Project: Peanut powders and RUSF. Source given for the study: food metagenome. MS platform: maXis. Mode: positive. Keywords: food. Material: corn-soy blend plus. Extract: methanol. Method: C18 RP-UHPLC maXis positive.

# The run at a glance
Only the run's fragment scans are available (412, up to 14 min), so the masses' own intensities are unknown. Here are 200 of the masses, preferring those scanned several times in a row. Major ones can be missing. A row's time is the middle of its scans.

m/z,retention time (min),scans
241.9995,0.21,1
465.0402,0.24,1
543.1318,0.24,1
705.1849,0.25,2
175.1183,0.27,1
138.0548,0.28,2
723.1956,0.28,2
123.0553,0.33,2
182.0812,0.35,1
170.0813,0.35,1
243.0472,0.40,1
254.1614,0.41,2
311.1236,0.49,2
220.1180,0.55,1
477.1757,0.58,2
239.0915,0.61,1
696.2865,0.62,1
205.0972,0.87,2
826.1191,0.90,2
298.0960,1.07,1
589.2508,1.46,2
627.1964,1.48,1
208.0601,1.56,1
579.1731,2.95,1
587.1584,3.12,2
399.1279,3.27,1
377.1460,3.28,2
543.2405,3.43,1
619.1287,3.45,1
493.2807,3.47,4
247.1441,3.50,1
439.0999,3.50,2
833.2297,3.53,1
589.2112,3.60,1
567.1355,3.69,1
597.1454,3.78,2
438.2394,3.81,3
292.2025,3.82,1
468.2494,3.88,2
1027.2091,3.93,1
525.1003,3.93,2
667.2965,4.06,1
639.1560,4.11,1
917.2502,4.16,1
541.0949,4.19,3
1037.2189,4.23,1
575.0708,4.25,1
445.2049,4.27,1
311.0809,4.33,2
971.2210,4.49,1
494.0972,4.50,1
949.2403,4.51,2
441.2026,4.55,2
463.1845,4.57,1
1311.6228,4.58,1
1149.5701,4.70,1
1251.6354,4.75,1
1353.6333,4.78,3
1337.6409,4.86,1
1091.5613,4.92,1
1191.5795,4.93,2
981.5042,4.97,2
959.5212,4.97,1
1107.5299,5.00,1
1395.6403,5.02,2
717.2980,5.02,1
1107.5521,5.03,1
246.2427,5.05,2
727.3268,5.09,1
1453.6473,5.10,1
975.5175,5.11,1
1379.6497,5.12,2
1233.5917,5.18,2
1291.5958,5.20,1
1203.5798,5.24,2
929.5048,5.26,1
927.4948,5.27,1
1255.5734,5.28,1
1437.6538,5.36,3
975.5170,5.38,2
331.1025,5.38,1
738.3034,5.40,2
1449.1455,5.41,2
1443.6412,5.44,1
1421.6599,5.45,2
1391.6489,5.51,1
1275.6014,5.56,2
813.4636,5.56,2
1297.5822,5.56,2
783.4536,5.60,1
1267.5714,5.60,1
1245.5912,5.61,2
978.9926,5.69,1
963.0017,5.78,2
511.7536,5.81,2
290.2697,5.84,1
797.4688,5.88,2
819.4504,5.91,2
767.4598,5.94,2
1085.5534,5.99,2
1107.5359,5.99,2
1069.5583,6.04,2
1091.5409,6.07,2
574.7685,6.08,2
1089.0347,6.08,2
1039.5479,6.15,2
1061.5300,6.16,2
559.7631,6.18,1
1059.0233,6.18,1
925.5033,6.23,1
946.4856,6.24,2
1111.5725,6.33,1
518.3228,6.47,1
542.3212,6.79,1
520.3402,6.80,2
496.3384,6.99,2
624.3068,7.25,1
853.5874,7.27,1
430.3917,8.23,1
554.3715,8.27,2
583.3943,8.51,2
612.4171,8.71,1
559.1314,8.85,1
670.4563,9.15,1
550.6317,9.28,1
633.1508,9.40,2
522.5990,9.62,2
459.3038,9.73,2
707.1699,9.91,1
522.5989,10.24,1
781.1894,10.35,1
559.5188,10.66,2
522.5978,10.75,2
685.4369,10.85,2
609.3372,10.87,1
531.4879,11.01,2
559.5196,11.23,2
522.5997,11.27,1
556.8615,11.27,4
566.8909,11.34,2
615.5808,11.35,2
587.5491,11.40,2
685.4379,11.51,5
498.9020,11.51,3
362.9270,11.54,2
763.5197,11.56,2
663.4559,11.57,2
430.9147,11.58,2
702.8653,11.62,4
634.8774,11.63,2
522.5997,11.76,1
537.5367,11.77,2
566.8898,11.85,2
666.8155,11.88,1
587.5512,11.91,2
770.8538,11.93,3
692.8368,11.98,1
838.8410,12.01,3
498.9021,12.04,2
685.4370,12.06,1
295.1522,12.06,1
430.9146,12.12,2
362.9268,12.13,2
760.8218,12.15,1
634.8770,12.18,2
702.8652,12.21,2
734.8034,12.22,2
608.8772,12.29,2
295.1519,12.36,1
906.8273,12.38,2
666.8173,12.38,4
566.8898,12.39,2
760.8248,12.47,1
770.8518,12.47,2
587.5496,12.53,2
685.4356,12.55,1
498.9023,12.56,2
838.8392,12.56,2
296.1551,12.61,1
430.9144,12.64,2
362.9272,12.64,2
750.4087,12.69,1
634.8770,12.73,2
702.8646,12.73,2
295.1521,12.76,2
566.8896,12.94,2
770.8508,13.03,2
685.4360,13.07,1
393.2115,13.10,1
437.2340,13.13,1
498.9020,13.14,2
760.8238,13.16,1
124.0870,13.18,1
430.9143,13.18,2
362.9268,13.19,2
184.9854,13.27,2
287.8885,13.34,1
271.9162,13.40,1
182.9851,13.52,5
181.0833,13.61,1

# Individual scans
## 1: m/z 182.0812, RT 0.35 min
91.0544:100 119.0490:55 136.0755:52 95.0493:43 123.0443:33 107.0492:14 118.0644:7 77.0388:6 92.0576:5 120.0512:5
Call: Assigned product ions: 136.0755 C8H10NO+, 123.0443 C7H7O2+, 119.0490 C8H7O+, 107.0492 C7H7O+, 95.0493 C6H7O+, 91.0544 C7H7+. C9H11NO3, seen as [M+H]+. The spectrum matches Tyrosine, NC(Cc1ccc(O)cc1)C(=O)O (MSI level 2).

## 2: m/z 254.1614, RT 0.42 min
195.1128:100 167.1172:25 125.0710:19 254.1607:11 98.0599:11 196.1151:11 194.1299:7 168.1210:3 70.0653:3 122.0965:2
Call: Assigned product ions: 195.1128 C10H15N2O2+, 167.1172 C9H15N2O+, 125.0710 C6H9N2O+, 98.0599 C5H8NO+. [M+H]+ of C11H19N5O2; a weak lead is Verpacamide A, NC(N)=NCCCC1NC(=O)C2CCCN2C1=O or something close to it. Class: Carboxylic acids and derivatives.

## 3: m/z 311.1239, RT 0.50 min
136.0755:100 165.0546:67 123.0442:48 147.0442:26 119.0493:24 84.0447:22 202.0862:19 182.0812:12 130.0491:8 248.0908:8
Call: Marker ions: 136.0755 tyrosine immonium. Putatively Glutamyltyrosine (C14H18N2O6, [M+H]+): NC(CCC(=O)NC(Cc1ccc(O)cc1)C(=O)O)C(=O)O

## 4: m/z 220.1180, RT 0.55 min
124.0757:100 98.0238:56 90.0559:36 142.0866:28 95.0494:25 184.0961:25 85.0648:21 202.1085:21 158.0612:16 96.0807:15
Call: Fragment formulas: 142.0866 C7H12NO2+, 124.0757 C7H10NO+, 98.0238 C4H4NO2+, 90.0559 C3H8NO2+. Best structure, with high confidence: pantothenic acid, CC(C)(CO)C(O)C(=O)NCCC(=O)O (C9H17NO5, [M+H]+). Class: Organooxygen compounds.
Structure candidates for C9H17NO5 [M+H]+, most likely first: pantothenic acid, CC(C)(CO)C(O)C(=O)NCCC(=O)O 94%; none of these 6%

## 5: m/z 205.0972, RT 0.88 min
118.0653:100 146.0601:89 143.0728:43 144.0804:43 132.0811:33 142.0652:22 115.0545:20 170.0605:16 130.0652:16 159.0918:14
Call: Peaks explained: 146.0601 C9H8NO+, 144.0804 C10H10N+, 118.0653 C8H8N+. Tryptophan, C11H12N2O2, [M+H]+, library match (level 2). SMILES NC(Cc1c[nH]c2ccccc12)C(=O)O

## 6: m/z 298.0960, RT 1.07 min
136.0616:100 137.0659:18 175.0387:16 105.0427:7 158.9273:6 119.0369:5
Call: Likely 5'-methylthioadenosine, CSCC1OC(n2cnc3c(N)ncnc32)C(O)C1O (C11H15N5O3S, [M+H]+).
Structure candidates for C11H15N5O3S [M+H]+, most likely first: 5'-methylthioadenosine, CSCC1OC(n2cnc3c(N)ncnc32)C(O)C1O 72%; none of these 28%

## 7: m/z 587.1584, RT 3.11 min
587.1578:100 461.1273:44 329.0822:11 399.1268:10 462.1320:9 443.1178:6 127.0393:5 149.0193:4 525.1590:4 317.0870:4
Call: Assigned ions: 461.1273 C17H26NaO13+, 443.1178 C19H23O12+, 399.1268 C16H24NaO10+, 127.0393 C6H7O3+. [M+Na]+ of C23H32O16; a weak lead is Cc1occc(=O)c1OC1OC(COC(=O)CC(C)(O)CC(=O)O)C(O)C(O)C1OC1OCC(O)(CO)C1O or something close to it. Class: Saccharolipids.

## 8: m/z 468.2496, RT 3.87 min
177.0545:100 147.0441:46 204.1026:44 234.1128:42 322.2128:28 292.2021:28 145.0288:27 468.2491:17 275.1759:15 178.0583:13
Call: Fragments: 177.0545 C10H9O3+, 147.0441 C9H7O2+. [M+H]+ of C26H33N3O5; a weak lead is COc1cc(C=CC(=O)NCCCCN(CCCN)C(=O)C=Cc2ccc(O)cc2)ccc1O or something close to it.
Structure candidates for C26H33N3O5 [M+H]+, most likely first: COc1cc(C=CC(=O)NCCCCN(CCCN)C(=O)C=Cc2ccc(O)cc2)ccc1O 12%; COc1cc(C=CC(=O)NCCCCNCCCNC(=O)C=Cc2ccc(O)cc2)ccc1O 11%; COc1cc(C=CC(=O)N(CCCCN)CCCNC(=O)C=Cc2ccc(O)cc2)ccc1O 10%; COc1cc(C=CC(=O)NCCCNCCCCNC(=O)C=Cc2ccc(O)cc2)ccc1O 5%; none of these 62%

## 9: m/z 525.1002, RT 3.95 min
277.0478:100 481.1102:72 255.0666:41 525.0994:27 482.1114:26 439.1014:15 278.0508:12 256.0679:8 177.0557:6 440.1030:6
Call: Assigned ions: 481.1102 C23H22NaO10+, 277.0478 C15H10NaO4+. Likely Malonyldaidzin, O=C(O)CC(=O)OCC1OC(Oc2ccc3c(=O)c(-c4ccc(O)cc4)coc3c2)C(O)C(O)C1O or a close isomer (C24H22O12, [M+Na]+).
Structure candidates for C24H22O12 [M+Na]+, most likely first: Malonyldaidzin, O=C(O)CC(=O)OCC1OC(Oc2ccc3c(=O)c(-c4ccc(O)cc4)coc3c2)C(O)C(O)C1O 43%; O=C(O)CC(=O)OCC1OC(Oc2cc(O)c3c(=O)c(-c4ccccc4)coc3c2)C(O)C(O)C1O 7%; none of these 50%

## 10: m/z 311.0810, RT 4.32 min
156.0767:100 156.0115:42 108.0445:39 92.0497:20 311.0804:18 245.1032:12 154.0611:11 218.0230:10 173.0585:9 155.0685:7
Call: Peaks explained: 245.1032 C12H13N4O2+, 156.0767 C6H10N3O2+, 156.0115 C6H6NO2S+, 154.0611 C6H8N3O2+, 108.0445 C6H6NO+, 92.0497 C6H6N+. Likely Sulfadimethoxine, COc1cc(NS(=O)(=O)c2ccc(N)cc2)nc(OC)n1 (C12H14N4O4S, [M+H]+).
Structure candidates for C12H14N4O4S [M+H]+, most likely first: Sulfadimethoxine, COc1cc(NS(=O)(=O)c2ccc(N)cc2)nc(OC)n1 79%; sulphamoprine, COc1cc(OC)nc(NS(=O)(=O)c2ccc(N)cc2)n1 9%; Sulfadoxine, COc1ncnc(NS(=O)(=O)c2ccc(N)cc2)c1OC 5%; none of these 7%

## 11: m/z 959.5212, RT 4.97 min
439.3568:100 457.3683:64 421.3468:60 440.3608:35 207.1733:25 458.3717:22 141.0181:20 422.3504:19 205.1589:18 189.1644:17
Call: Peaks explained: 457.3683 C30H49O3+, 439.3568 C30H47O2+, 421.3468 C30H45O+, 205.1589 C14H21O+, 189.1644 C14H21+, 141.0181 C6H5O4+. [M+H]+ of C48H78O19; a weak lead is CC1OC(OC2C(OC3C(OC4CCC5(C)C(CCC6(C)C5CC=C5C7CC(C)(CO)CC(O)C7(C)CCC56C)C4(C)CO)OC(C(=O)O)C(O)C3O)OC(CO)C(O)C2O)C(O)C(O)C1O or something close to it.
Structure candidates for C48H78O19 [M+H]+, most likely first: CC1OC(OC2C(OC3C(OC4CCC5(C)C(CCC6(C)C5CC=C5C7CC(C)(CO)CC(O)C7(C)CCC56C)C4(C)CO)OC(C(=O)O)C(O)C3O)OC(CO)C(O)C2O)C(O)C(O)C1O 26%; soyasaponin A3, CC1OC(OC2C(OC3C(OC4CCC5(C)C(CCC6(C)C5CC=C5C7CC(C)(C)C(O)C(O)C7(C)CCC56C)C4(C)CO)OC(C(=O)O)C(O)C3O)OC(CO)C(O)C2O)C(O)C(O)C1O 11%; CC1OC(OC2C(OC3C(OC4CCC5(C)C(CCC6(C)C5CC=C5C7CC(C)(CO)C(C)C(O)C7(C)CCC56C)C4CO)OC(C(=O)O)C(O)C3O)OC(CO)C(O)C2O)C(O)C(O)C1O 5%; none of these 58%

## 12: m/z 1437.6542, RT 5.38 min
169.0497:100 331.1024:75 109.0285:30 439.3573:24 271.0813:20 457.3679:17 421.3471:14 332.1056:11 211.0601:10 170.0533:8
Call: Level 2: soyasaponin Ab | C67H104O33 | [M+H]+ | CC(=O)OCC1OC(OC2C(O)COC(OC3C(O)C(C)(C)CC4C5=CCC6C7(C)CCC(OC8OC(C(=O)O)C(O)C(O)C8OC8OC(CO)C(O)C(O)C8OC8OC(CO)C(O)C(O)C8O)C(C)(CO)C7CCC6(C)C5(C)CCC43C)C2O)C(OC(C)=O)C(OC(C)=O)C1OC(C)=O No standard was run, so an isomer is possible.

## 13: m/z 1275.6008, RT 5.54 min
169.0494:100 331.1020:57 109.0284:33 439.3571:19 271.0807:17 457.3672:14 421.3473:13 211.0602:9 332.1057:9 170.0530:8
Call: Peaks explained: 331.1020 C14H19O9+, 169.0494 C8H9O4+. Likely Soyasaponin Af, CC(=O)OCC1OC(OC2C(O)COC(OC3C(O)C(C)(C)CC4C5=CCC6C7(C)CCC(OC8OC(C(=O)O)C(O)C(O)C8OC8OC(CO)C(O)C(O)C8O)C(C)(CO)C7CCC6(C)C5(C)CCC43C)C2O)C(OC(C)=O)C(OC(C)=O)C1OC(C)=O or a close isomer (C61H94O28, [M+H]+). Class: Organooxygen compounds.

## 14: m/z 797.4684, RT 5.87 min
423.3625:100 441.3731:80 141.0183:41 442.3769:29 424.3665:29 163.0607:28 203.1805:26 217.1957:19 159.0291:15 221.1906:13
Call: Peaks explained: 441.3731 C30H49O2+, 423.3625 C30H47O+, 141.0183 C6H5O4+. [M+H]+ of C42H68O14; a weak lead is Soyasaponin III, CC1(C)CC(O)C2(C)CCC3(C)C(=CCC4C5(C)CCC(OC6OC(C(=O)O)C(O)C(O)C6OC6OC(CO)C(O)C(O)C6O)C(C)(CO)C5CCC43C)C2C1 or something close to it. Class: Prenol lipids.

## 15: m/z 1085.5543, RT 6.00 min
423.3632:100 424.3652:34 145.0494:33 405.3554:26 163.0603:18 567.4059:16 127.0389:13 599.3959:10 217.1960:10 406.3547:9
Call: Peaks explained: 599.3959 C36H55O7+, 423.3632 C30H47O+, 217.1960 C16H25+, 163.0603 C6H11O5+, 145.0494 C6H9O4+, 127.0389 C6H7O3+. Likely CC1=C(O)C(=O)CC(OC2CC(C)(C)CC3C4=CCC5C6(C)CCC(OC7OC(C(=O)O)C(O)C(O)C7OC7OC(CO)C(O)C(O)C7OC7OC(CO)C(O)C(O)C7O)C(C)(CO)C6CCC5(C)C4(C)CCC23C)O1 or a close isomer (C54H84O22, [M+H]+). Class: Prenol lipids.

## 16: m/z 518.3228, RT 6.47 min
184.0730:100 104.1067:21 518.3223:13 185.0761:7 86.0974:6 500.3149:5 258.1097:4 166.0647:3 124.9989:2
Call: Peaks explained: 500.3149 C26H47NO6P+, 258.1097 C8H21NO6P+, 184.0730 C5H15NO4P+, 104.1067 C5H14NO+, 86.0974 C5H12N+. Fragments are those of a lysophosphatidylcholine. Mass fits LPC 18:3, C26H48NO7P, as [M+H]+.

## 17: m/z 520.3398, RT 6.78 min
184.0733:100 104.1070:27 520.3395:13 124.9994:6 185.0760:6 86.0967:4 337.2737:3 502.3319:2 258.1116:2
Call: Assigned product ions: 184.0733 C5H15NO4P+, 124.9994 C2H6O4P+, 104.1070 C5H14NO+, 86.0967 C5H12N+. Level 3: LPC 18:2 | C26H50NO7P | [M+H]+.

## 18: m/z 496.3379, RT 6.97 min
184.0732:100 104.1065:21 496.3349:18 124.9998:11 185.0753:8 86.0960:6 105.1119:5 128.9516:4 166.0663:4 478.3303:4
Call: Fragments: 184.0732 C5H15NO4P+, 124.9998 C2H6O4P+, 104.1065 C5H14NO+, 86.0960 C5H12N+. Level 3: LPC 16:0 | C24H50NO7P | [M+H]+. The spectrum gives chain length, not branching or attachment site.

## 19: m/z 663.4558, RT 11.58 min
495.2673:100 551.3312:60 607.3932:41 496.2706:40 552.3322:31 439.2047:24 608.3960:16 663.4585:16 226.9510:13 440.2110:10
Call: Peaks explained: 607.3932 C38H56O4P+, 495.2673 C30H40O4P+, 439.2047 C26H32O4P+. Putatively Tris(2,4-di-tert-butylphenyl)phosphate (C42H63O4P, [M+H]+): CC(C)(C)c1ccc(OP(=O)(Oc2ccc(C(C)(C)C)cc2C(C)(C)C)Oc2ccc(C(C)(C)C)cc2C(C)(C)C)c(C(C)(C)C)c1 Regioisomers cannot be ruled out by MS2. Belongs to Organic acids and derivatives > Organic phosphoric acids and derivatives.

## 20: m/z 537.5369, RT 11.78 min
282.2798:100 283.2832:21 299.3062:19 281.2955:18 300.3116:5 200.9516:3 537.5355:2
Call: Assigned ions: 299.3062 C18H39N2O+, 282.2798 C18H36NO+, 281.2955 C18H37N2+. [M+H]+ of C34H68N2O2; a weak lead is N-[2-(hexadecanoylamino)ethyl]hexadecanamide, CCCCCCCCCCCCCCCC(=O)NCCNC(=O)CCCCCCCCCCCCCCC or something close to it. Class: Fatty Acyls.

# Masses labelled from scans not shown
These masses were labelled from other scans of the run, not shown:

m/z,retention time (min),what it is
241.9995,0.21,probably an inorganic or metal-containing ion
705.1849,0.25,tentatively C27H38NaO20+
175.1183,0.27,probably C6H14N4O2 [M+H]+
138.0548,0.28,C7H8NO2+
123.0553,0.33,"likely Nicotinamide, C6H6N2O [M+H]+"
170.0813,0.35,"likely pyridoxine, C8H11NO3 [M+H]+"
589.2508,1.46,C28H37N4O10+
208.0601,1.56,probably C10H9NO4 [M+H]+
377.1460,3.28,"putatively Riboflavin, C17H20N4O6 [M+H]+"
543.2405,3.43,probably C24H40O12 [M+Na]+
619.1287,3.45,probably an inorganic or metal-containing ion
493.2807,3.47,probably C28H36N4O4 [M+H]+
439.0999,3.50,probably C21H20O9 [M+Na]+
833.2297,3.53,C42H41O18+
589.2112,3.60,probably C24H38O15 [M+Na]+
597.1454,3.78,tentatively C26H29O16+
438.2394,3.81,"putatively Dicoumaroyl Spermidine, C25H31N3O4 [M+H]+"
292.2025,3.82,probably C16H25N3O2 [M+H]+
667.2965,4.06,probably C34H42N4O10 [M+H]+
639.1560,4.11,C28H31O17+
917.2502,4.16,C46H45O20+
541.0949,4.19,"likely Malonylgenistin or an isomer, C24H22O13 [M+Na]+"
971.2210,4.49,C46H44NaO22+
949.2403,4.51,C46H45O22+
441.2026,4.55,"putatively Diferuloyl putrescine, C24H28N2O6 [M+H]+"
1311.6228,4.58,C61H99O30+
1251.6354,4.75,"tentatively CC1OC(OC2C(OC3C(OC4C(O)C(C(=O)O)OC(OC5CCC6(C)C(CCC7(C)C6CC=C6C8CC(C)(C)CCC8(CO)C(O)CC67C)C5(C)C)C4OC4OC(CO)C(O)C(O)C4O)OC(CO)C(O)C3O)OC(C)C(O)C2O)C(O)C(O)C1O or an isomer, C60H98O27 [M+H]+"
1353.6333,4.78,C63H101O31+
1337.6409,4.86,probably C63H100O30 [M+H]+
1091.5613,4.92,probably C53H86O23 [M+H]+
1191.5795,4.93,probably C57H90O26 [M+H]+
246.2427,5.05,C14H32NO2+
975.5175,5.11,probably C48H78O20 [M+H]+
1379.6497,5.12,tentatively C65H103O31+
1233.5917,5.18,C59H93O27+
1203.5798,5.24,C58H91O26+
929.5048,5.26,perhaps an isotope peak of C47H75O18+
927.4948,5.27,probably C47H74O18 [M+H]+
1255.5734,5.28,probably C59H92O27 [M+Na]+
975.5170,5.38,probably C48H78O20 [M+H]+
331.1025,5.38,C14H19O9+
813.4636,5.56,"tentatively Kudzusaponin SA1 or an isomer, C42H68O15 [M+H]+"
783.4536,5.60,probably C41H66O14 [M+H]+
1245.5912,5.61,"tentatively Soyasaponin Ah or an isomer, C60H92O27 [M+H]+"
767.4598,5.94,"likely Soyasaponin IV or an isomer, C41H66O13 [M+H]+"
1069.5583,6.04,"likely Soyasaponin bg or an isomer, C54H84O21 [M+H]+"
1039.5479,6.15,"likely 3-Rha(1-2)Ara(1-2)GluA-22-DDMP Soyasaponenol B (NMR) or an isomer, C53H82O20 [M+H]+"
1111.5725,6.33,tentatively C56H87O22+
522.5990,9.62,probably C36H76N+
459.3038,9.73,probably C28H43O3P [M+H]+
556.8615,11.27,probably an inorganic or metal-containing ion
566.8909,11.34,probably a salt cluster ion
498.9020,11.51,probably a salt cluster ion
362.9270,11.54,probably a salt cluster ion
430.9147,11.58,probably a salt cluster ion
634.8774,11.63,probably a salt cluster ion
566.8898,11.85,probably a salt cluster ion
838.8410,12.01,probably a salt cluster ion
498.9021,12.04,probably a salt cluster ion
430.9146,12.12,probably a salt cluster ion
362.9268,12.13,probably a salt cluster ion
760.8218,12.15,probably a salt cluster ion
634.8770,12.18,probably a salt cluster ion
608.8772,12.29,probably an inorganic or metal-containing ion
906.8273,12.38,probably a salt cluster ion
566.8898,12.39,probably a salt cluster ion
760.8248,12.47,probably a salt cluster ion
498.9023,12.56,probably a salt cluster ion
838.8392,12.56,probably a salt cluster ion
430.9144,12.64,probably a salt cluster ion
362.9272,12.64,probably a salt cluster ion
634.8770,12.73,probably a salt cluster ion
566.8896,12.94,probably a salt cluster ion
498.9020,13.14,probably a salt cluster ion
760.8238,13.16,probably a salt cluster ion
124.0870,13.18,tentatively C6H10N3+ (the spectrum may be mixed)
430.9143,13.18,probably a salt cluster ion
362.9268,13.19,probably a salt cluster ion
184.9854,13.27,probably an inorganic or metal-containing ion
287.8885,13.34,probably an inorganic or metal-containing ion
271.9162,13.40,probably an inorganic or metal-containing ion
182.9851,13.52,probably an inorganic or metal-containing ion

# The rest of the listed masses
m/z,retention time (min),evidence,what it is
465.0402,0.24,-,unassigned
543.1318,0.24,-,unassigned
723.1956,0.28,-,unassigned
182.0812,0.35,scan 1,"putatively Tyrosine, C9H11NO3 [M+H]+"
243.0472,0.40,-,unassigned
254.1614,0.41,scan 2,"tentatively Verpacamide A or an isomer, C11H19N5O2 [M+H]+"
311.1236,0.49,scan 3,"putatively Glutamyltyrosine, C14H18N2O6 [M+H]+"
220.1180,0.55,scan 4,"pantothenic acid, C9H17NO5 [M+H]+"
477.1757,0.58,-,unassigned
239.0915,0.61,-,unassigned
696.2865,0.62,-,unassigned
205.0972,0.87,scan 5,"putatively Tryptophan, C11H12N2O2 [M+H]+"
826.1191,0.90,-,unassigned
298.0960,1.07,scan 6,"likely 5'-methylthioadenosine, C11H15N5O3S [M+H]+"
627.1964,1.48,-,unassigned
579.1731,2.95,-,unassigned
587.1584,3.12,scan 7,"tentatively Cc1occc(=O)c1OC1OC(COC(=O)CC(C)(O)CC(=O)O)C(O)C(O)C1OC1OCC(O)(CO)C1O or an isomer, C23H32O16 [M+Na]+"
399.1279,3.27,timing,probably [M+Na]+ of the molecule that gives 377.1460 (putatively Riboflavin)
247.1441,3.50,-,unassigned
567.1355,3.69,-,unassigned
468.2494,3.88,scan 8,"tentatively COc1cc(C=CC(=O)NCCCCN(CCCN)C(=O)C=Cc2ccc(O)cc2)ccc1O or an isomer, C26H33N3O5 [M+H]+"
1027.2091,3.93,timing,probably [2M+Na]+ of the molecule that gives 525.1003 (likely Malonyldaidzin or an isomer)
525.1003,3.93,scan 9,"likely Malonyldaidzin or an isomer, C24H22O12 [M+Na]+"
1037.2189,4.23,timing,probably [2M+H]+ of the molecule that gives 541.0949 (likely Malonylgenistin or an isomer)
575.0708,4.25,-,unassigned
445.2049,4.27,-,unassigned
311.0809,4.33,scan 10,"likely Sulfadimethoxine, C12H14N4O4S [M+H]+, often an added standard"
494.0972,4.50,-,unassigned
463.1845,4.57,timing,probably [M+Na]+ of the molecule that gives 441.2026 (putatively Diferuloyl putrescine)
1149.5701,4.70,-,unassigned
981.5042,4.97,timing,probably [M+Na]+ of the molecule that gives 959.5212 (C48H78O19)
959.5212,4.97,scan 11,"tentatively CC1OC(OC2C(OC3C(OC4CCC5(C)C(CCC6(C)C5CC=C5C7CC(C)(CO)CC(O)C7(C)CCC56C)C4(C)CO)OC(C(=O)O)C(O)C3O)OC(CO)C(O)C2O)C(O)C(O)C1O or an isomer, C48H78O19 [M+H]+"
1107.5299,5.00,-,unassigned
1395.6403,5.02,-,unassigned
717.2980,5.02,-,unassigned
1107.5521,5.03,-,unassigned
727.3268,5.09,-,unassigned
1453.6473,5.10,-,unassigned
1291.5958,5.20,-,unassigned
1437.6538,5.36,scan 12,"putatively soyasaponin Ab or an isomer, C67H104O33 [M+H]+"
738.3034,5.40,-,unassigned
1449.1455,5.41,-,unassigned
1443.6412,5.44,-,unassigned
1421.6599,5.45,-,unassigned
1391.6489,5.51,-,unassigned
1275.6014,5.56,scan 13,"likely Soyasaponin Af or an isomer, C61H94O28 [M+H]+"
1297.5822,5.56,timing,probably [M+Na]+ of the molecule that gives 1275.6014 (likely Soyasaponin Af or an isomer)
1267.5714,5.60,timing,probably [M+Na]+ of the molecule that gives 1245.5912 (tentatively Soyasaponin Ah or an isomer)
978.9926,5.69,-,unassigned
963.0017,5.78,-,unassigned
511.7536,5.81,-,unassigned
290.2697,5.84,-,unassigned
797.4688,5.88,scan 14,"tentatively Soyasaponin III or an isomer, C42H68O14 [M+H]+"
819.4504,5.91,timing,probably [M+Na]+ of the molecule that gives 797.4688 (tentatively Soyasaponin III or an isomer)
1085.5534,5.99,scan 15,"likely CC1=C(O)C(=O)CC(OC2CC(C)(C)CC3C4=CCC5C6(C)CCC(OC7OC(C(=O)O)C(O)C(O)C7OC7OC(CO)C(O)C(O)C7OC7OC(CO)C(O)C(O)C7O)C(C)(CO)C6CCC5(C)C4(C)CCC23C)O1 or an isomer, C54H84O22 [M+H]+"
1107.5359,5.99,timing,probably [M+Na]+ of the molecule that gives 1085.5534 (C54H84O22)
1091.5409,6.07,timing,probably [M+Na]+ of the molecule that gives 1069.5583 (likely Soyasaponin bg or an isomer)
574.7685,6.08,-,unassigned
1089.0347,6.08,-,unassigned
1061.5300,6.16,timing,probably [M+Na]+ of the molecule that gives 1039.5479 (C53H82O20)
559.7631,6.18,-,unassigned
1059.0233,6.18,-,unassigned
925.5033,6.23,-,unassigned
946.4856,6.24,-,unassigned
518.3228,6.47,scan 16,"LPC 18:3, C26H48NO7P [M+H]+"
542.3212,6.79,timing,probably [M+Na]+ of the molecule that gives 520.3402 (LPC 18:2)
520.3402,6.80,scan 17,"LPC 18:2, C26H50NO7P [M+H]+"
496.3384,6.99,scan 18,"LPC 16:0, C24H50NO7P [M+H]+"
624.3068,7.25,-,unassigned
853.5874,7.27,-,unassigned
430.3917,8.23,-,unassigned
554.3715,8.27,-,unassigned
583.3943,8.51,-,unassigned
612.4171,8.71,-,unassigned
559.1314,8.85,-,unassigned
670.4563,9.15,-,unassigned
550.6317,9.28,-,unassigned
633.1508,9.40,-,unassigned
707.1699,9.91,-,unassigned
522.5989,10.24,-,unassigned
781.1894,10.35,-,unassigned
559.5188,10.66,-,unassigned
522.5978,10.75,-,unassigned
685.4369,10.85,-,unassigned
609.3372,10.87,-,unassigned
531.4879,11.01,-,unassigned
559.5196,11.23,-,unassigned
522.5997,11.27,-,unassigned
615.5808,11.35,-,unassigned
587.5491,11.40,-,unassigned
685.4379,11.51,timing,"probably [M+Na]+ of the molecule that gives 663.4559 (putatively Tris(2,4-di-tert-butylphenyl)phosphate), usually a lab contaminant"
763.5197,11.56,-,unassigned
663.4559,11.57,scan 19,"putatively Tris(2,4-di-tert-butylphenyl)phosphate, C42H63O4P [M+H]+, usually a lab contaminant"
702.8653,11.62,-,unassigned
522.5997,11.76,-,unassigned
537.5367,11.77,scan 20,"tentatively N-[2-(hexadecanoylamino)ethyl]hexadecanamide or an isomer, C34H68N2O2 [M+H]+, usually a lab contaminant"
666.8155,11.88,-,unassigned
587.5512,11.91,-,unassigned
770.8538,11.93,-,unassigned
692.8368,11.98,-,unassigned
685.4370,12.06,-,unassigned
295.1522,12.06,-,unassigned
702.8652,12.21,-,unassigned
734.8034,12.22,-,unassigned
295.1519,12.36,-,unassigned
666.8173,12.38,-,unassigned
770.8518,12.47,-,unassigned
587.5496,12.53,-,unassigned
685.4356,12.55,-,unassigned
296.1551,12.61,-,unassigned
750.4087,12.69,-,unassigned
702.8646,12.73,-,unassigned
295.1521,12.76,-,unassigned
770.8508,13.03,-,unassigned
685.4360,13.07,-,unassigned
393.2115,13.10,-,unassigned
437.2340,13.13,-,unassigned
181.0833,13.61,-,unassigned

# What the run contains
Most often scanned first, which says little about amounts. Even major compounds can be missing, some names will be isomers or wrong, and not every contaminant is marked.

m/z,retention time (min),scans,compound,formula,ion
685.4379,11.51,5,"putatively Tris(2,4-di-tert-butylphenyl)phosphate, usually a lab contaminant",C42H63O4P,probably [M+Na]+
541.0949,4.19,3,likely Malonylgenistin or an isomer,C24H22O13,[M+Na]+
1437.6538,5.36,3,putatively soyasaponin Ab or an isomer,C67H104O33,[M+H]+
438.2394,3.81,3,putatively Dicoumaroyl Spermidine,C25H31N3O4,[M+H]+
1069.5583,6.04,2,likely Soyasaponin bg or an isomer,C54H84O21,[M+H]+
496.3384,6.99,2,LPC 16:0,C24H50NO7P,[M+H]+
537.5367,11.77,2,"tentatively N-[2-(hexadecanoylamino)ethyl]hexadecanamide or an isomer, usually a lab contaminant",C34H68N2O2,[M+H]+
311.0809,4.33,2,"likely Sulfadimethoxine, often an added standard",C12H14N4O4S,[M+H]+
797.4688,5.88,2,tentatively Soyasaponin III or an isomer,C42H68O14,[M+H]+
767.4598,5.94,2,likely Soyasaponin IV or an isomer,C41H66O13,[M+H]+
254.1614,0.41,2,tentatively Verpacamide A or an isomer,C11H19N5O2,[M+H]+
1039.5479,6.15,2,likely 3-Rha(1-2)Ara(1-2)GluA-22-DDMP Soyasaponenol B (NMR) or an isomer,C53H82O20,[M+H]+
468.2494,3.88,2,tentatively COc1cc(C=CC(=O)NCCCCN(CCCN)C(=O)C=Cc2ccc(O)cc2)ccc1O or an isomer,C26H33N3O5,[M+H]+
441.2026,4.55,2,putatively Diferuloyl putrescine,C24H28N2O6,[M+H]+
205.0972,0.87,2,putatively Tryptophan,C11H12N2O2,[M+H]+
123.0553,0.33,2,likely Nicotinamide,C6H6N2O,[M+H]+
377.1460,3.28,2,putatively Riboflavin,C17H20N4O6,[M+H]+
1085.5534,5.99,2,likely CC1=C(O)C(=O)CC(OC2CC(C)(C)CC3C4=CCC5C6(C)CCC(OC7OC(C(=O)O)C(O)C(O)C7OC7OC(CO)C(O)C(O)C7OC7OC(CO)C(O)C(O)C7O)C(C)(CO)C6CCC5(C)C4(C)CCC23C)O1 or an isomer,C54H84O22,[M+H]+
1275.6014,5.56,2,likely Soyasaponin Af or an isomer,C61H94O28,[M+H]+
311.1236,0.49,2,putatively Glutamyltyrosine,C14H18N2O6,[M+H]+
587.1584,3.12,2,tentatively Cc1occc(=O)c1OC1OC(COC(=O)CC(C)(O)CC(=O)O)C(O)C(O)C1OC1OCC(O)(CO)C1O or an isomer,C23H32O16,[M+Na]+
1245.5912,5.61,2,tentatively Soyasaponin Ah or an isomer,C60H92O27,[M+H]+
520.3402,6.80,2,LPC 18:2,C26H50NO7P,[M+H]+
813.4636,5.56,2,tentatively Kudzusaponin SA1 or an isomer,C42H68O15,[M+H]+
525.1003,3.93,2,likely Malonyldaidzin or an isomer,C24H22O12,[M+Na]+
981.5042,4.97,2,tentatively CC1OC(OC2C(OC3C(OC4CCC5(C)C(CCC6(C)C5CC=C5C7CC(C)(CO)CC(O)C7(C)CCC56C)C4(C)CO)OC(C(=O)O)C(O)C3O)OC(CO)C(O)C2O)C(O)C(O)C1O or an isomer,C48H78O19,probably [M+Na]+
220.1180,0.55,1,pantothenic acid,C9H17NO5,[M+H]+
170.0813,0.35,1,likely pyridoxine,C8H11NO3,[M+H]+
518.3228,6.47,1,LPC 18:3,C26H48NO7P,[M+H]+
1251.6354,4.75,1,tentatively CC1OC(OC2C(OC3C(OC4C(O)C(C(=O)O)OC(OC5CCC6(C)C(CCC7(C)C6CC=C6C8CC(C)(C)CCC8(CO)C(O)CC67C)C5(C)C)C4OC4OC(CO)C(O)C(O)C4O)OC(CO)C(O)C3O)OC(C)C(O)C2O)C(O)C(O)C1O or an isomer,C60H98O27,[M+H]+
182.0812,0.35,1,putatively Tyrosine,C9H11NO3,[M+H]+
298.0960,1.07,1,likely 5'-methylthioadenosine,C11H15N5O3S,[M+H]+